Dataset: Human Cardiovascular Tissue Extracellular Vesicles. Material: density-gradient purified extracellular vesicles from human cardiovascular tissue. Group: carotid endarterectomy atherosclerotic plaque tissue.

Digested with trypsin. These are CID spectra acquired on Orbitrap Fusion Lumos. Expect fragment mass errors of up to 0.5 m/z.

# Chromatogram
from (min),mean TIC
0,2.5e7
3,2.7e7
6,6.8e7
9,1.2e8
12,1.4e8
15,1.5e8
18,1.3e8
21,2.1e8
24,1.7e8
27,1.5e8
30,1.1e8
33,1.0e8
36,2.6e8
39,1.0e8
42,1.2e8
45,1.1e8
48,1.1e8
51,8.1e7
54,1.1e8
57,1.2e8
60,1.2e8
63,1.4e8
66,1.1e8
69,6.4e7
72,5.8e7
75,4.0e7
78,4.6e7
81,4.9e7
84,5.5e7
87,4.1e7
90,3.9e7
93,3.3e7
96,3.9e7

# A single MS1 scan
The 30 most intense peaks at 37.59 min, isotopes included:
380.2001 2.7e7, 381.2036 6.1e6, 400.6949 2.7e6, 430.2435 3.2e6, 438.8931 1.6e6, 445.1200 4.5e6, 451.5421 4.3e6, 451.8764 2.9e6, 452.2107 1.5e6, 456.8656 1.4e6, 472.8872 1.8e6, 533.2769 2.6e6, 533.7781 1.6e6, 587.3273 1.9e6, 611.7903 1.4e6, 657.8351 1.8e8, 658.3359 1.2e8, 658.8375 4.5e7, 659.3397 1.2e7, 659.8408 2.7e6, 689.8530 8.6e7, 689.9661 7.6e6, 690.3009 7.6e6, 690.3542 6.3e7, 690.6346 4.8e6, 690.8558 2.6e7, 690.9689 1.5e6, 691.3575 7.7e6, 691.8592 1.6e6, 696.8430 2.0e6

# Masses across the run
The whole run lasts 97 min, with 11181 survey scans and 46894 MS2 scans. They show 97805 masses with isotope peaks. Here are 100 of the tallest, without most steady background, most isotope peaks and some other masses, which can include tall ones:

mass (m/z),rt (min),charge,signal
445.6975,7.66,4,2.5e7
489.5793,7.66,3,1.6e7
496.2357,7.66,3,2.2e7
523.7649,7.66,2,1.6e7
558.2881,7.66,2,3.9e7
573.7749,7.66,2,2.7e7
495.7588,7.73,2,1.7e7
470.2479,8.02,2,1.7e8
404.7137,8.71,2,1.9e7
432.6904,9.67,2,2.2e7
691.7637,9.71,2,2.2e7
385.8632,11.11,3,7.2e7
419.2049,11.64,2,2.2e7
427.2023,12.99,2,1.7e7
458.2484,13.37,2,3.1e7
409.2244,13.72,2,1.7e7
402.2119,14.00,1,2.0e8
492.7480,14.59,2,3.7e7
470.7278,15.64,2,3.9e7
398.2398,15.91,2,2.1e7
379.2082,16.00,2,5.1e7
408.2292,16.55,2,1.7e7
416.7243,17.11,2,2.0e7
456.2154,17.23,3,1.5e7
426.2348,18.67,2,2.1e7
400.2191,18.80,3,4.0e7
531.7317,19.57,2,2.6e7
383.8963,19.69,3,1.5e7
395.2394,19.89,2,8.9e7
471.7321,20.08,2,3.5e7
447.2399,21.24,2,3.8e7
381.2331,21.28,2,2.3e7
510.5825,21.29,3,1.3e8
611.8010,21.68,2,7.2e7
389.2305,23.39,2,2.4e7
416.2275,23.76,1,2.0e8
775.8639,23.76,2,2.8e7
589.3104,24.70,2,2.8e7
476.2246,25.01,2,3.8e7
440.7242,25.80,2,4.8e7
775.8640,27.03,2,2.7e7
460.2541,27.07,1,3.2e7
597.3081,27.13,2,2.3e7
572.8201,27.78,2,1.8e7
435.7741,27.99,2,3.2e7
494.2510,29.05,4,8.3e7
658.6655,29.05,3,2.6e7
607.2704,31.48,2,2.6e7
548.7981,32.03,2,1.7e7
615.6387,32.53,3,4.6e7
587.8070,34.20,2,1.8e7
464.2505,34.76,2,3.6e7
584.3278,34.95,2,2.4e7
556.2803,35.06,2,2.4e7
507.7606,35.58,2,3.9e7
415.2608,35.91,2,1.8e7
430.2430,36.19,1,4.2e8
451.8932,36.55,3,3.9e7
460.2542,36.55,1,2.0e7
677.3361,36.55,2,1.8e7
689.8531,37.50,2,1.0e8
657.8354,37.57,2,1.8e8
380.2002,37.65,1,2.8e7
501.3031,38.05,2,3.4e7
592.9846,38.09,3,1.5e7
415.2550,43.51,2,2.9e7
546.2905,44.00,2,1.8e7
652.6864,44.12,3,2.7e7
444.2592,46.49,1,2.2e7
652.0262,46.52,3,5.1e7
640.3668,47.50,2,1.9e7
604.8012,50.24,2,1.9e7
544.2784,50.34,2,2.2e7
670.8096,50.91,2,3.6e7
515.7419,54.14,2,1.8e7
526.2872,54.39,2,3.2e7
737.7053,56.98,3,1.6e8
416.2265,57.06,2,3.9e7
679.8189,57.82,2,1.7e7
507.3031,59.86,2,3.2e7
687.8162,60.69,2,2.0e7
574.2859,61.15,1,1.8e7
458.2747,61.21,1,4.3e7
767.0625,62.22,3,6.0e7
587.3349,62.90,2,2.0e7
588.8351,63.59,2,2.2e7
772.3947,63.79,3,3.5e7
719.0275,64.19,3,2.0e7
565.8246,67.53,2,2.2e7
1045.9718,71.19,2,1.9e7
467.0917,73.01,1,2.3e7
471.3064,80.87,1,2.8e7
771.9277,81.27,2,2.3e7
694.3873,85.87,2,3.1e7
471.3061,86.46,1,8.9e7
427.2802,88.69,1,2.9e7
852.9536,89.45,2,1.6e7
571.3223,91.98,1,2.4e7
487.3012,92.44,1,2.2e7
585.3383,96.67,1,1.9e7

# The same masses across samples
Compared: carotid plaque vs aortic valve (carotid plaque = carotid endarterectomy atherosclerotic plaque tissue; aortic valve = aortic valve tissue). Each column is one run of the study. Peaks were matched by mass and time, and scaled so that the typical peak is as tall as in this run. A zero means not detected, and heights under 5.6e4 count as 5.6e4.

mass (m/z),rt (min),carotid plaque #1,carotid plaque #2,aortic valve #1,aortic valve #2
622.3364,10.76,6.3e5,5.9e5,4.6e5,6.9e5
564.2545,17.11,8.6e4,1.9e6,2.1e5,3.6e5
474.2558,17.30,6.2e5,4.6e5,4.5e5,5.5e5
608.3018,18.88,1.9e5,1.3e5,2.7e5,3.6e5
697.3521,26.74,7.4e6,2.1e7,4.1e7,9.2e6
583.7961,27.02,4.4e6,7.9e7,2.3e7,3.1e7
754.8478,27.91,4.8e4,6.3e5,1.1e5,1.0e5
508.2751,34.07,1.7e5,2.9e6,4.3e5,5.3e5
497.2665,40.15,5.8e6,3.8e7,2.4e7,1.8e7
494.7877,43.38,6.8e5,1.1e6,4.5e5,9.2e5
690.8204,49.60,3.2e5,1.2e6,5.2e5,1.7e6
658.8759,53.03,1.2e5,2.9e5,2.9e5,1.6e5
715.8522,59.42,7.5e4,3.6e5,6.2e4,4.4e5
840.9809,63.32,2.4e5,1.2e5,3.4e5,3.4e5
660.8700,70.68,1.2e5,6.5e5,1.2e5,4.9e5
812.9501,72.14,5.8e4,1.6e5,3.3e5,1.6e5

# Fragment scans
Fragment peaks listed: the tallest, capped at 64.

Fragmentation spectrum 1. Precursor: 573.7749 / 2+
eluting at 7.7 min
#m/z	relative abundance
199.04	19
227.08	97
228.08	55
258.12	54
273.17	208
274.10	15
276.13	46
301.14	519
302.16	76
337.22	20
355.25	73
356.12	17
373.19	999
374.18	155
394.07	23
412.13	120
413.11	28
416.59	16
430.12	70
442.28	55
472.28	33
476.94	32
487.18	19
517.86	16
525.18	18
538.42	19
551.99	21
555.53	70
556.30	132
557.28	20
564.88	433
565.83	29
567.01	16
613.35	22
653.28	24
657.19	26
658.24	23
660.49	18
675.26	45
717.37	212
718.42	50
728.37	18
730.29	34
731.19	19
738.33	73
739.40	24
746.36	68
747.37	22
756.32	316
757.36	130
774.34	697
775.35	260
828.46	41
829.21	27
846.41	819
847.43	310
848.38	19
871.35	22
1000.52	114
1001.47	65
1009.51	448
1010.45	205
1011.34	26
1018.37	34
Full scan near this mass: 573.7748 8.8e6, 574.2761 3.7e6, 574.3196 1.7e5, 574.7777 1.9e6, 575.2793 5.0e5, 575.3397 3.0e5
Top candidate: HYEGSTVPEK [very strong, 99%]
From: Haptoglobin (HP, P00738)
Peak identities:
ion	m/z
y3	373.19
y8	846.41
b7	774.34
b2	301.14
y9	1009.51
parent-18^2+	564.88
b7-18	756.32
y8 isotope	847.43
b7 isotope	775.35
y7	717.37
a2	273.17
y9 isotope	1010.45
y3 isotope	374.18
y5-17 or b5-18	556.30
b7-18 isotope	757.36
b3-18	412.13
b9	1000.52
y3-18	355.25
b3	430.12
a7	746.36
b9 isotope	1001.47
y2-18	258.12
y7 isotope	718.42
y2	276.13
b6	675.26
y8-18	828.46
y4	472.28
b6-18	657.19
b8	871.35
b4	487.18

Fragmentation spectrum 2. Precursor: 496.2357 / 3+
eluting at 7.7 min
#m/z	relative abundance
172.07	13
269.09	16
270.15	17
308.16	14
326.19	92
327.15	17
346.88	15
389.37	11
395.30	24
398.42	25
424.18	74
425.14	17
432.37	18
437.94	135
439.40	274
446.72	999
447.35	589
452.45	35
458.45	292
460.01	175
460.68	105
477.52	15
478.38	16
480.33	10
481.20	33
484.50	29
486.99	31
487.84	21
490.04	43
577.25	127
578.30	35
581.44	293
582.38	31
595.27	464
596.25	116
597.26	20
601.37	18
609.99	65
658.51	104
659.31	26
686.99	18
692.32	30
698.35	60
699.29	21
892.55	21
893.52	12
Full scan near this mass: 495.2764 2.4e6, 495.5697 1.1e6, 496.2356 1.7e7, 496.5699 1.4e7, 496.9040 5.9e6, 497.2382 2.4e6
Top candidate: GGGPGPGDPPPSETHK [very strong, 99%]
From: Ras-related protein R-Ras (RRAS, P10301)
Peak identities:
ion	m/z
y8^2+	446.72
b8	595.27
y11^2+	581.44
y14^3+	458.45
y13^3+	439.40
y8-18^2+	437.94
b8-18	577.25
b8 isotope	596.25
y13^2+	658.51
b5	326.19
y12^2+	609.99
y6	698.35
b8-18 isotope	578.30
b9	692.32
y7^2+	398.42
y8	892.55
y6 isotope	699.29
y8 isotope	893.52

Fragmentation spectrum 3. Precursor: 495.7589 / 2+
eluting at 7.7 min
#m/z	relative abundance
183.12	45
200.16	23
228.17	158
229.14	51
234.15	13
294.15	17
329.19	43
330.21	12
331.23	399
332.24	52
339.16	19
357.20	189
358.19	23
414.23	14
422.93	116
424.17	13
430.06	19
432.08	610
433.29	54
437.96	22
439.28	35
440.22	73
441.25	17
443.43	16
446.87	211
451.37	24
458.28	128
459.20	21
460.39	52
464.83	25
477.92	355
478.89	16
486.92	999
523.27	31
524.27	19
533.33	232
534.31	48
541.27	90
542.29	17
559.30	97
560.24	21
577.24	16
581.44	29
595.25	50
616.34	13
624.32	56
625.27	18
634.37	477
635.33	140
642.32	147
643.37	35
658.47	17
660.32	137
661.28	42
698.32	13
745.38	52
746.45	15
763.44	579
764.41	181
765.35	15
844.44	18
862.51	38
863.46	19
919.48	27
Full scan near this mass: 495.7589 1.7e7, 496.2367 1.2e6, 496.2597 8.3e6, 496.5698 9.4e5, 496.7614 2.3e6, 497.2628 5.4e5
Top candidate: AGVETTTPSK [very strong, 99%]
From: Immunoglobulin lambda constant 2 (IGLC2, P0DOY2) (or a close relative)
Peak identities:
ion	m/z
parent-18^2+	486.92
y8^2+ or y4	432.08
y7	763.44
y6	634.37
y3	331.23
y5	533.33
b4	357.20
y7 isotope	764.41
b3	228.17
b7-18	642.32
y6 isotope	635.33
b7	660.32
b5	458.28
y8-18^2+	422.93
b6	559.30
b6-18	541.27
b5-18	440.22
y9^2+	460.39
y7-18	745.38
y5 isotope	534.31
a4	329.19
b7 isotope	661.28
y8	862.51
b7-18 isotope	643.37
y9	919.48
b4 isotope	358.19
a3	200.16
b5 isotope	459.20
b6 isotope	560.24
y8 isotope	863.46
b6-18 isotope	542.29
b5-18 isotope	441.25
y2	234.15

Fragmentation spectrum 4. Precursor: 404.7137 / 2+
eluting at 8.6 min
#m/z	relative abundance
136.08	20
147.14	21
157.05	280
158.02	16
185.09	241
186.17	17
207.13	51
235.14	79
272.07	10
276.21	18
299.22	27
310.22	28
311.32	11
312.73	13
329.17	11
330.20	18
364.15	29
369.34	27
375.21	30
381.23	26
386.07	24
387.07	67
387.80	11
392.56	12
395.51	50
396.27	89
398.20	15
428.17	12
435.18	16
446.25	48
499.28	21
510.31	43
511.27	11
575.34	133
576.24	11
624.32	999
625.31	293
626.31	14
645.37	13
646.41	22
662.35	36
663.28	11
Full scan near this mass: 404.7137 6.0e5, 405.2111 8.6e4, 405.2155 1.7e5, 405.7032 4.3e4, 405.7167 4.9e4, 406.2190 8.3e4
Top candidate: AINEAYK [very strong, 99%]
From: Annexin A6 (ANXA6, P08133)
Peak identities:
ion	m/z
y5	624.32
y5 isotope	625.31
a2	157.05
b2	185.09
y4	510.31
b6	662.35
y3-17	364.15
y2	310.22
b3	299.22
y6^2+	369.34
y3	381.23
b5	499.28
y1	147.14
b6 isotope	663.28
y4 isotope	511.27

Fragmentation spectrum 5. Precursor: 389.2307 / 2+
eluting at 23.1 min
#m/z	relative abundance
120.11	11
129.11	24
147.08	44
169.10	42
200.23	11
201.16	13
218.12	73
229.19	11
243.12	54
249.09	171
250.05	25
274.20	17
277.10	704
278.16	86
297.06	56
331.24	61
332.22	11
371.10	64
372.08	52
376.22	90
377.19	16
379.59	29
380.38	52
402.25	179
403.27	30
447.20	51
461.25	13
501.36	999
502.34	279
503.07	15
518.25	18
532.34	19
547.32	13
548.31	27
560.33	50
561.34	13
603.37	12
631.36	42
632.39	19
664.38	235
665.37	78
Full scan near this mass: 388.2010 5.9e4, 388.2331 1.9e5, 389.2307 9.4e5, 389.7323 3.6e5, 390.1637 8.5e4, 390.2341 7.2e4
Top candidate: LM(+31.99)VALAK [strong, 90%]
From: Annexin A2 (ANXA2, P07355) (or a close relative)
Peak identities:
ion	m/z
y5	501.36
b2	277.10
y5 isotope	502.34
y6	664.38
y4	402.25
a2	249.09
b3	376.22
y6 isotope	665.37
y2	218.12
y3	331.24
parent-18^2+	380.38
b4	447.20
b5	560.33
y1	147.08
b6	631.36
y4 isotope	403.27
y1-18	129.11
b6 isotope	632.39
b3 isotope	377.19
b5 isotope	561.34

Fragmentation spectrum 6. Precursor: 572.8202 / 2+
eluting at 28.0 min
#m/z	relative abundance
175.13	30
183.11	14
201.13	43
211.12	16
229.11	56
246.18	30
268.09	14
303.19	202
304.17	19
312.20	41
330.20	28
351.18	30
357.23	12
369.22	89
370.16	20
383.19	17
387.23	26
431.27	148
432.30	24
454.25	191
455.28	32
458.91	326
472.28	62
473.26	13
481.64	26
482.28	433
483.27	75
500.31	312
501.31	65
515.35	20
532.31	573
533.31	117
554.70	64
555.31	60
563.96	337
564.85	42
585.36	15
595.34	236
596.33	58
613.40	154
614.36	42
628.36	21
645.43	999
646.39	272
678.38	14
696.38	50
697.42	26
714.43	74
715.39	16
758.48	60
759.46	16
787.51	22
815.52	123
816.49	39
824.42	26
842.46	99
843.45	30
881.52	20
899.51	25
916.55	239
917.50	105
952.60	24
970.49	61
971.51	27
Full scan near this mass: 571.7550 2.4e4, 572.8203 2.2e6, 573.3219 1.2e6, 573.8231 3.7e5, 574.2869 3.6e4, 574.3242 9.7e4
Top candidate: EVTGIITQGAR [very strong, 99%]
From: Lactadherin (MFGE8, Q08431)
Peak identities:
ion	m/z
y6	645.43
y5	532.31
b5-18	482.28
parent-18^2+	563.96
y9^2+	458.91
b5	500.31
y6 isotope	646.39
y9	916.55
b6-18	595.34
y3	303.19
b6	613.40
y4	431.27
y8	815.52
y5 isotope	533.31
y9 isotope	917.50
b8	842.46
b4-18	369.22
b5-18 isotope	483.27
b7	714.43
b5 isotope	501.31
a5	472.28
b10	970.49
y7	758.48
b6-18 isotope	596.33
b7-18	696.38
a2	201.13
b6 isotope	614.36
b3-18	312.20
y8 isotope	816.49
b8 isotope	843.45
y2	246.18
y1	175.13
b3	330.20
b10 isotope	971.51
b7-18 isotope	697.42
b8-18	824.42
b4	387.23
y4 isotope	432.30
b10-18	952.60
y6-17	628.36
y5-17	515.35
b9-18	881.52
b4-18 isotope	370.16
b2-18	211.12
y7 isotope	759.46
b7 isotope	715.39

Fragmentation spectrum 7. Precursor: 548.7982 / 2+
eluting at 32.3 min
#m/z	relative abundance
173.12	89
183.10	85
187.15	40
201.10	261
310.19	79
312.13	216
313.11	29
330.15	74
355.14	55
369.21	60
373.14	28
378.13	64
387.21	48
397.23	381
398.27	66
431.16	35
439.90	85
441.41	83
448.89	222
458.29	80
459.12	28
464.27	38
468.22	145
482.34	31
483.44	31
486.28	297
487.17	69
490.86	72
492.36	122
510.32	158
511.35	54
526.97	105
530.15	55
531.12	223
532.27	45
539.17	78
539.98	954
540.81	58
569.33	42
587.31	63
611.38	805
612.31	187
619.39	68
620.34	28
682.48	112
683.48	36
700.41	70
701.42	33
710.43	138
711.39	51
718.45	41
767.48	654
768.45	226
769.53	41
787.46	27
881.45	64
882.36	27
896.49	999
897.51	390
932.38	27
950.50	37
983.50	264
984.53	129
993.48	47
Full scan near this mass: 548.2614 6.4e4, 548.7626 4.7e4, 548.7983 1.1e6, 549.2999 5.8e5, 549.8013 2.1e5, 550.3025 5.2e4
Top candidate: LSEGVTISYK [very strong, 99%]
From: Integrin beta-1 (ITGB1, P05556)
Peak identities:
ion	m/z
y8	896.49
parent-18^2+	539.98
y5	611.38
y7	767.48
y8 isotope	897.51
y3	397.23
b5	486.28
y9	983.50
b2	201.10
y7 isotope	768.45
y8^2+	448.89
b3-18	312.13
y5 isotope	612.31
y4	510.32
b5-18	468.22
y6	710.43
y9 isotope	984.53
y9^2+ or y4-18	492.36
b7-18	682.48
a2	173.12
y8-18^2+	439.90
b2-18	183.10
a5	458.29
y2	310.19
b3	330.15
b7	700.41
b5 isotope	487.17
y3 isotope	398.27
b6	587.31
b4-18	369.21
y4 isotope	511.35
y6 isotope	711.39
b4	387.21
b6-18	569.33
b9	950.50
b7-18 isotope	683.48
b7 isotope	701.42
b8	787.46

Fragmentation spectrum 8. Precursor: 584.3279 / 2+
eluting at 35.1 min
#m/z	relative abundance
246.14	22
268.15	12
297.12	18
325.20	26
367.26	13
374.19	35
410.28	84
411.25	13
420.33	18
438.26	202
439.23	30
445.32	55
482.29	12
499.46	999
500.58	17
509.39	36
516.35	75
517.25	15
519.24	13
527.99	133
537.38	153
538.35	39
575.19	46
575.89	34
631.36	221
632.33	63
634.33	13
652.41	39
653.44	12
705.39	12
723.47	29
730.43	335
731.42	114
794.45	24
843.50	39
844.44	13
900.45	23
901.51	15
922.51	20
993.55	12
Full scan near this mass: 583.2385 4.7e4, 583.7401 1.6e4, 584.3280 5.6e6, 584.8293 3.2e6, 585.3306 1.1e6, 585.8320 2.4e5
Top candidate: LGPGLVDAAQAR [very strong, 99%]
From: Amine oxidase [copper-containing] 3 (AOC3, Q16853)
Peak identities:
ion	m/z
y10^2+	499.46
y7	730.43
y6	631.36
b5	438.26
b6	537.38
y11^2+	527.99
y7 isotope	731.42
a5	410.28
y5	516.35
y6 isotope	632.33
y4	445.32
b6 isotope	538.35
y8	843.50
b7	652.41
a6	509.39
y3	374.19
b5 isotope	439.23
b8	723.47
b4	325.20
b9	794.45
y9	900.45
y2	246.14
b10	922.51
b5-18	420.33
y5 isotope	517.25
y9 isotope	901.51
y8 isotope	844.44
b3	268.15
b8-18	705.39
b11	993.55
b7 isotope	653.44

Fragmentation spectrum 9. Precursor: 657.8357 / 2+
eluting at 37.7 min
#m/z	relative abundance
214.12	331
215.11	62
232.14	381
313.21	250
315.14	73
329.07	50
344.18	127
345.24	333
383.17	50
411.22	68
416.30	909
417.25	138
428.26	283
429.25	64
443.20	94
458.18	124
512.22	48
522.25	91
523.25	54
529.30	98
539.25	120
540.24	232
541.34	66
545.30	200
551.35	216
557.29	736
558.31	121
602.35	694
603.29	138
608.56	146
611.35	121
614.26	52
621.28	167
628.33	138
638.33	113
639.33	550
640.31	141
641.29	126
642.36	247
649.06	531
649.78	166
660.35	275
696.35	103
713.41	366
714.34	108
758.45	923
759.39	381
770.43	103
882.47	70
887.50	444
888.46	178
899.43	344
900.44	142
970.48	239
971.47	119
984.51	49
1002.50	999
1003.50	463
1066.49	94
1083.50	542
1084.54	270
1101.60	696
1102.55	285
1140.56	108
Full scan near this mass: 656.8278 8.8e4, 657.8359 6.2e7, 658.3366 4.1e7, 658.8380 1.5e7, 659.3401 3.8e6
Top candidate: VNVDEVGGEALGR [very strong, 99%]
From: Hemoglobin subunit beta (HBB, P68871) (or a close relative)
Peak identities:
ion	m/z
y10	1002.50
y8	758.45
y4	416.30
b5	557.29
y11	1101.60
y6	602.35
b6-17	639.33
b11	1083.50
parent-18^2+	649.06
y10 isotope	1003.50
y9	887.50
y2	232.14
y8 isotope	759.39
b7	713.41
b9	899.43
y3	345.24
b2	214.12
y11 isotope	1102.55
b4	428.26
b3	313.21
y7-17	642.36
b10	970.48
b5-17	540.24
y11^2+	551.35
y5	545.30
y9 isotope	888.46
y12^2+	608.56
b9 isotope	900.44
b6-17 isotope	640.31
y6 isotope	603.29
a6	628.33
y4 isotope	417.25
b5 isotope	558.31
b5-18	539.25
b10 isotope	971.47
b6-18	638.33
b12	1140.56
b7 isotope	714.34
b8	770.43
b7-17	696.35
a5	529.30
b11-17	1066.49
b9-17	882.47
b4-17	411.22
b5-17 isotope	541.34
b4 isotope	429.25
y10-18	984.51

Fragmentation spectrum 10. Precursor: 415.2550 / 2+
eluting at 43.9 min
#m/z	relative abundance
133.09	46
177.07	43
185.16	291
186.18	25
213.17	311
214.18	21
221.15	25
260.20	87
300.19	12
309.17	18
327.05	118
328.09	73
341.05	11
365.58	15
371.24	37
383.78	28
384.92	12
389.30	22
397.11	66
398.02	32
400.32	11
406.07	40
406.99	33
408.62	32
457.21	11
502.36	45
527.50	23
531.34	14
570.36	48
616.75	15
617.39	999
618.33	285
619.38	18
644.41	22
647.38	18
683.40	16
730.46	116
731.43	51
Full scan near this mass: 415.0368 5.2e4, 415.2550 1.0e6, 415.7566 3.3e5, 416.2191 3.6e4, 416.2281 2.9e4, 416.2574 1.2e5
Top candidate: VLDLELK [very strong, 98%]
From: Annexin A1 (ANXA1, P04083)
Peak identities:
ion	m/z
y5	617.39
b2	213.17
a2	185.16
y5 isotope	618.33
y6	730.46
y2	260.20
y6 isotope	731.43
b5	570.36
y4	502.36
y3-18	371.24
y3	389.30
b6	683.40
a3	300.19

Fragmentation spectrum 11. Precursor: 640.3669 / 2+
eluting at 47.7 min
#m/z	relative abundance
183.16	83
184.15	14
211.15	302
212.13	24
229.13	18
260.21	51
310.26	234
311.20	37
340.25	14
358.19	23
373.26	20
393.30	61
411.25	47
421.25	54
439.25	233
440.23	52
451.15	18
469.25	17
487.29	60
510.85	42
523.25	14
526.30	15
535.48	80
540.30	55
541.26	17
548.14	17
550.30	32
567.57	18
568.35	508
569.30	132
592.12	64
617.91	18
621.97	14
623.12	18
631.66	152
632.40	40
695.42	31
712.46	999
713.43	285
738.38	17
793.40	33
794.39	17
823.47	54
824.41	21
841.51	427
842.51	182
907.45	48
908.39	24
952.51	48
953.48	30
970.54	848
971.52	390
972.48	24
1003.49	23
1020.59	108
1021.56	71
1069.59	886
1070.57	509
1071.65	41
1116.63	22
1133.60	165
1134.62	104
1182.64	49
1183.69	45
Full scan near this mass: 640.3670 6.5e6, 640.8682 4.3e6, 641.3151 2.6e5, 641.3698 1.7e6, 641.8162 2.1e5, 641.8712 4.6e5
Top candidate: PLVEEPQNLIK [very strong, 99%]
From: Albumin (ALB, P02768)
Peak identities:
ion	m/z
y6	712.46
y9	1069.59
y8	970.54
y9 isotope	1070.57
b5	568.35
y7	841.51
y8 isotope	971.52
b2	211.15
y6 isotope	713.43
b3	310.26
b4	439.25
y7 isotope	842.51
b10	1133.60
parent-18^2+	631.66
b5 isotope	569.30
b9	1020.59
b10 isotope	1134.62
a2	183.16
y9^2+	535.48
b9 isotope	1021.56
y4	487.29
a5	540.30
y7-18	823.47
b4 isotope	440.23
y2	260.21
y10	1182.64
b8	907.45
y8-18	952.51
a4	411.25
y10 isotope	1183.69
b7	793.40
b5-18	550.30
y6-17	695.42
b8 isotope	908.39
b9-17	1003.49
b10-17	1116.63
y3	373.26
b7 isotope	794.39

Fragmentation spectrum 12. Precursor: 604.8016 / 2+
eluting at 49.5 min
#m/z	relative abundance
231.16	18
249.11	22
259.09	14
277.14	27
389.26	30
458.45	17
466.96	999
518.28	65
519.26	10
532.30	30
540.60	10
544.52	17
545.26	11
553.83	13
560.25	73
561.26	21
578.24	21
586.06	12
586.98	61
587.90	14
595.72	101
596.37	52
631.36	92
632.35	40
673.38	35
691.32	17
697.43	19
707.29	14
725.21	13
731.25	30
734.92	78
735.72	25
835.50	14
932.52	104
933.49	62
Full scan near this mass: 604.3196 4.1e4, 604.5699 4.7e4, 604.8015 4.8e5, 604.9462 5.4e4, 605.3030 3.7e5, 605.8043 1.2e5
Top candidate: EFPGFLENQK [very strong, 99%]
From: Protein S100-A10 (S100A10, P60903)
Peak identities:
ion	m/z
y8^2+	466.96
y8	932.52
parent-18^2+	595.72
y5	631.36
b5-18	560.25
y4	518.28
y8 isotope	933.49
y5 isotope	632.35
b6-18	673.38
y3	389.26
b2	277.14
a2	249.11
b5	578.24
b6	691.32
y4 isotope	519.26

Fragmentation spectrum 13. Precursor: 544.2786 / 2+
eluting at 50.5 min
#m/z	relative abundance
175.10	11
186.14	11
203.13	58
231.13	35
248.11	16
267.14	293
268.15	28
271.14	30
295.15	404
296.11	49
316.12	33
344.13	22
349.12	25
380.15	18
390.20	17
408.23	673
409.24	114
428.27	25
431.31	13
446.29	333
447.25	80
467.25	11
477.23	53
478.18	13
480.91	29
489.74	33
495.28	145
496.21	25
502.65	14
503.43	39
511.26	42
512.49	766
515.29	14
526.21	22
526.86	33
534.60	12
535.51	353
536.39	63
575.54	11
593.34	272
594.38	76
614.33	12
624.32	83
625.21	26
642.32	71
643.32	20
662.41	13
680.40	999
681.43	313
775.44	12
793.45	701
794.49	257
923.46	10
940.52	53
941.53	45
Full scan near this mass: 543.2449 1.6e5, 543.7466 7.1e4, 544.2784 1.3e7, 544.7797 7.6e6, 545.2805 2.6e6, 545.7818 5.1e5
Top candidate: M(+15.99)FLSFPTTK [very strong, 99%]
From: Hemoglobin subunit alpha (HBA1, P69905) (or a close relative)
Peak identities:
ion	m/z
y6	680.40
y7	793.45
b3	408.23
b2	295.15
parent-18^2+	535.51
y4	446.29
y6 isotope	681.43
a2	267.14
y5	593.34
y7 isotope	794.49
b4	495.28
b3 isotope	409.24
b5-18	624.32
y4 isotope	447.25
y5 isotope	594.38
b5	642.32
y8	940.52
b4-18	477.23
y2-17	231.13
b5-18 isotope	625.21
y3	349.12
y4-18	428.27
b4 isotope	496.21
b5 isotope	643.32
b4-18 isotope	478.18

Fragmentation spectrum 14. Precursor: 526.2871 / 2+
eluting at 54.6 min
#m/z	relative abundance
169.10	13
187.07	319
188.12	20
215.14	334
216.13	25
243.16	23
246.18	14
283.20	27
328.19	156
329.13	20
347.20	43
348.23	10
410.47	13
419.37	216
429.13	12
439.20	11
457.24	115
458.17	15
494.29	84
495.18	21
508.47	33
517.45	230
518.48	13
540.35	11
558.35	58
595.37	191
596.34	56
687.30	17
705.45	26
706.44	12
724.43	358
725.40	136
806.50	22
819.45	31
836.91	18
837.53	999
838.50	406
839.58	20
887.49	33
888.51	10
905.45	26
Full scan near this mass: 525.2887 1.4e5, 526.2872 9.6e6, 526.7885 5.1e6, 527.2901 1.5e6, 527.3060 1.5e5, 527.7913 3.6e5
Top candidate: DVLETFTVK [very strong, 99%]
From: CD9 antigen (CD9, P21926)
Peak identities:
ion	m/z
y7	837.53
y7 isotope	838.50
y6	724.43
b2	215.14
a2	187.07
parent-18^2+	517.45
y7^2+	419.37
y5	595.37
b3	328.19
y6 isotope	725.40
b4	457.24
y4	494.29
b5	558.35
y5 isotope	596.34
y3	347.20
b8-18	887.49
y7-18	819.45
b6	705.45
b8	905.45
b7	806.50
y4 isotope	495.18
b4 isotope	458.17
y2	246.18
b4-18	439.20
b8-18 isotope	888.51

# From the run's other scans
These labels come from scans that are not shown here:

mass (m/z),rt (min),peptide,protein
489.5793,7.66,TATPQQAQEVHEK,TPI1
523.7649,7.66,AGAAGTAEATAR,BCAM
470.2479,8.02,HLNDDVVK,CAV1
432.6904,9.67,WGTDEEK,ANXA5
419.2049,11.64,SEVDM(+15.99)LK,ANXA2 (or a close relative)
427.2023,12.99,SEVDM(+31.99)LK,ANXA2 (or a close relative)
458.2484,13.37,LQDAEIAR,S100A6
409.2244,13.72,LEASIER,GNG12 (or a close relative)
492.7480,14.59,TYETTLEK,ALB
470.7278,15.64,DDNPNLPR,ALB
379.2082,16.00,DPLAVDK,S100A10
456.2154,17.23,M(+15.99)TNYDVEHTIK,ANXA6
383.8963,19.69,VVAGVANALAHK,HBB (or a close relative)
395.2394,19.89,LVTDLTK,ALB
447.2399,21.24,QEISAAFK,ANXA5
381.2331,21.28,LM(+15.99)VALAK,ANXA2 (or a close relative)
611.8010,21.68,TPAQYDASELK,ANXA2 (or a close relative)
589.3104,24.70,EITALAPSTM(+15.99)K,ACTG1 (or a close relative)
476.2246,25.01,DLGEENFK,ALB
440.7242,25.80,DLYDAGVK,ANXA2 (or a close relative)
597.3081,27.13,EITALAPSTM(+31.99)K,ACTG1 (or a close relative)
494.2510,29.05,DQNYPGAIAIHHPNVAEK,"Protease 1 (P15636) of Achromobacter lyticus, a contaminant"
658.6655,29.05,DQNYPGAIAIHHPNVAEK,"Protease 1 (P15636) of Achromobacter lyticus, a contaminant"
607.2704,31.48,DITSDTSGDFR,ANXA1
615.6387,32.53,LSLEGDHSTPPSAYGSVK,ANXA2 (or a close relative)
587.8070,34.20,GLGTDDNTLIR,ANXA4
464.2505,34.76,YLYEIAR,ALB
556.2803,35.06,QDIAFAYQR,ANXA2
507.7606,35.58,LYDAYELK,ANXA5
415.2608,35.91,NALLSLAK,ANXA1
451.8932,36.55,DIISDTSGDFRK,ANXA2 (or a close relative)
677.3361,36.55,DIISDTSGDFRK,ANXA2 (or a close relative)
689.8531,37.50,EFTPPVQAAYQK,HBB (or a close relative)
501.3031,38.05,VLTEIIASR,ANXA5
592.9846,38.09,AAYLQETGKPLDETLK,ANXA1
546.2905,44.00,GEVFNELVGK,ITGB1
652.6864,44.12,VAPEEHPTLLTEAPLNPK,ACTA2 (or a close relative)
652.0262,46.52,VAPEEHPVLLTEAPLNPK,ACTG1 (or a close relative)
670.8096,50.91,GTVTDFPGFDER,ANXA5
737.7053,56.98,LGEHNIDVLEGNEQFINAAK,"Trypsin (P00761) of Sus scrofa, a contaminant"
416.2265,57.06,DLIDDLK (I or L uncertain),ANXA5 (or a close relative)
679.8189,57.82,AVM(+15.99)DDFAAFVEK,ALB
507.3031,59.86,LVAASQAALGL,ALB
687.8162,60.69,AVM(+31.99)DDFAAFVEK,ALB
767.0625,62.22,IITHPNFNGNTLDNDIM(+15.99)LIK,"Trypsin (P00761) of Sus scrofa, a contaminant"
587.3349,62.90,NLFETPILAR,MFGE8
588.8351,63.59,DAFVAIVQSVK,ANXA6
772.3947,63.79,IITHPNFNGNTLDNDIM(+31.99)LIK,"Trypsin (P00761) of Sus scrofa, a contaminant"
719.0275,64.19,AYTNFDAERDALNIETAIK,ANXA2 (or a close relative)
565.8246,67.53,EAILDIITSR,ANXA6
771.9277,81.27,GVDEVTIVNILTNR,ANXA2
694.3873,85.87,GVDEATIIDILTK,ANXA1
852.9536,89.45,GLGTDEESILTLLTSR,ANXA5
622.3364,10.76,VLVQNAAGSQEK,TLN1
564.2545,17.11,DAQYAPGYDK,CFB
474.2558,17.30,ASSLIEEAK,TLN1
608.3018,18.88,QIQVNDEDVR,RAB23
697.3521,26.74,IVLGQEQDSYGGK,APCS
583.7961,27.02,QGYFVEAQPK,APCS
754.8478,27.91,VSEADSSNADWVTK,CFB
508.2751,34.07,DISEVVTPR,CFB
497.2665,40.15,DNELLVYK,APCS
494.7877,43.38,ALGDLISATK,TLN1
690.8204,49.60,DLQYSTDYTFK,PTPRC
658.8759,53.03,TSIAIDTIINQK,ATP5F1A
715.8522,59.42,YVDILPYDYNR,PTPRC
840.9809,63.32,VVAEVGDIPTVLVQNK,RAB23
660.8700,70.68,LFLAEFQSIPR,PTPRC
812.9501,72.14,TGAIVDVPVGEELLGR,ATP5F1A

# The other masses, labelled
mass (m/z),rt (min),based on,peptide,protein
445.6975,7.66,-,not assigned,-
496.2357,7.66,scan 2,GGGPGPGDPPPSETHK,RRAS
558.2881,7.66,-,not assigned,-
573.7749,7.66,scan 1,HYEGSTVPEK,HP
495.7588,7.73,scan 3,AGVETTTPSK,IGLC2 (or a close relative)
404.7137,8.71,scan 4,AINEAYK,ANXA6
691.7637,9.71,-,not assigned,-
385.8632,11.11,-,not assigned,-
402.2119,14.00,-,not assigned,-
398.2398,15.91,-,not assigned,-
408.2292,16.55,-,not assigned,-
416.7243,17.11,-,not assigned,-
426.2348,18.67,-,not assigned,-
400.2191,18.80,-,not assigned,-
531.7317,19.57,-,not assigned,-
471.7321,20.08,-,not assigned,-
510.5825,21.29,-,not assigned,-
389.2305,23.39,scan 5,LM(+31.99)VALAK,ANXA2 (or a close relative)
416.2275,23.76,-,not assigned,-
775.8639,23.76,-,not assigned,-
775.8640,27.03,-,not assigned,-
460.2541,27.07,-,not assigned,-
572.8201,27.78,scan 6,EVTGIITQGAR,MFGE8
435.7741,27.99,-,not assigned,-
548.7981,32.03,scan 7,LSEGVTISYK,ITGB1
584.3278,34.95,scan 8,LGPGLVDAAQAR,AOC3
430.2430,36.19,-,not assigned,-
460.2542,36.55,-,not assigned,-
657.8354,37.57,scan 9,VNVDEVGGEALGR,HBB (or a close relative)
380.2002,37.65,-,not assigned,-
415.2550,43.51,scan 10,VLDLELK,ANXA1
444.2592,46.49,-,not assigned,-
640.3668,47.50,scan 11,PLVEEPQNLIK,ALB
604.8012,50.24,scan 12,EFPGFLENQK,S100A10
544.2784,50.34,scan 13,M(+15.99)FLSFPTTK,HBA1 (or a close relative)
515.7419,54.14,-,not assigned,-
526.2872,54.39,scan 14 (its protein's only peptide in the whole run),DVLETFTVK,CD9 (rests on one peptide)
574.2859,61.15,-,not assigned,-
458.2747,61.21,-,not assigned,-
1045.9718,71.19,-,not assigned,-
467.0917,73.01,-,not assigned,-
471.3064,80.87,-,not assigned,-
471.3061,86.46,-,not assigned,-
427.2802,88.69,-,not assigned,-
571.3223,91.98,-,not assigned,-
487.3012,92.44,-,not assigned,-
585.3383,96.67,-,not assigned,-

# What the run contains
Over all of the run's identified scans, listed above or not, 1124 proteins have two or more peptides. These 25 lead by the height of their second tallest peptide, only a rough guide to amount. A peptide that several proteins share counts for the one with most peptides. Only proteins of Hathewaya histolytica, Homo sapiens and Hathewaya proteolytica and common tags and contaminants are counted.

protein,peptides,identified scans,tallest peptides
"Hemoglobin subunit beta (HBB, P68871)",10,113,2.4e8 1.8e8 1.0e8
"Albumin (ALB, P02768)",23,110,9.0e7 8.9e7 6.0e7
"Trypsin (P00761, Sus scrofa), a common contaminant",9,168,1.6e8 8.2e7 6.0e7
"Annexin A2 (ANXA2, P07355)",32,138,7.4e7 7.2e7 4.8e7
"Actin, cytoplasmic 2 (ACTG1, P63261) (or a close relative)",18,90,5.4e7 5.1e7 3.2e7
"Annexin A5 (ANXA5, P08758)",28,98,3.9e7 3.9e7 3.8e7
"Annexin A1 (ANXA1, P04083)",25,78,3.5e7 3.1e7 2.9e7
"Amine oxidase [copper-containing] 3 (AOC3, Q16853)",11,60,4.7e7 2.4e7 1.3e7
"Annexin A6 (ANXA6, P08133)",46,151,3.1e7 2.2e7 2.2e7
"Hemoglobin subunit alpha (HBA1, P69905)",16,72,3.3e7 2.2e7 1.1e7
"Protein S100-A10 (S100A10, P60903)",3,10,5.1e7 1.9e7 9.5e4
"Lactadherin (MFGE8, Q08431)",10,33,2.0e7 1.8e7 1.3e7
"Integrin beta-1 (ITGB1, P05556)",18,51,1.8e7 1.7e7 1.4e7
"Caveolin-1 (CAV1, Q03135)",9,31,1.7e8 1.1e7 5.8e6
"Neuroblast differentiation-associated protein AHNAK (AHNAK, Q09666)",190,321,1.5e7 9.9e6 8.5e6
"Annexin A4 (ANXA4, P09525)",24,66,1.8e7 9.9e6 6.4e6
"Protein S100-A11 (S100A11, P31949)",4,11,1.4e7 9.3e6 7.6e6
"Actin, aortic smooth muscle (ACTA2, P62736) (or a close relative)",13,41,2.7e7 8.8e6 3.0e6
"Protein S100-A6 (S100A6, P06703)",3,11,3.1e7 8.5e6 5.8e6
"Myosin light polypeptide 6 (MYL6, P60660)",7,20,1.2e7 8.4e6 7.4e6
"Complement component C9 (C9, P02748)",10,19,9.1e6 8.1e6 3.8e6
"All-trans-retinol dehydrogenase [NAD(+)] ADH1B (ADH1B, P00325)",8,13,1.1e7 8.1e6 6.8e6
"Serum amyloid P-component (APCS, P02743)",7,13,8.9e6 7.4e6 5.8e6
"Myosin-11 (MYH11, P35749)",54,99,1.3e7 6.7e6 4.5e6
"Guanine nucleotide-binding protein G(I)/G(S)/G(O) subunit gamma-12 (GNG12, Q9UBI6)",3,8,1.7e7 6.4e6 6.0e5

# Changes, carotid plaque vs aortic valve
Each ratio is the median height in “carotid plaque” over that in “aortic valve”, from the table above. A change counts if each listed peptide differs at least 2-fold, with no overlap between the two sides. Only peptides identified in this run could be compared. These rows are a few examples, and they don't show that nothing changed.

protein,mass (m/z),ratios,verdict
"Complement factor B (CFB, P00751)","508.2751, 564.2545, 754.8478","3.2, 3.5, 3.3",not clearly different
"Talin-1 (TLN1, Q9Y490)","494.7877, 622.3364, 474.2558","1.3, 1.1, 1.1",not clearly different
"Serum amyloid P-component (APCS, P02743)","697.3521, 497.2665, 583.7961","0.57, 1, 1.54",not clearly different
"Receptor-type tyrosine-protein phosphatase C (PTPRC, P08575)","690.8204, 660.8700, 715.8522","0.68, 1.3, 0.87",not clearly different
"ATP synthase F(1) complex subunit alpha, mitochondrial (ATP5F1A, P25705)","658.8759, 812.9501","0.91, 0.44",not clearly different
"Ras-related protein Rab-23 (RAB23, Q9ULC3)","840.9809, 608.3018","0.53, 0.51",not clearly different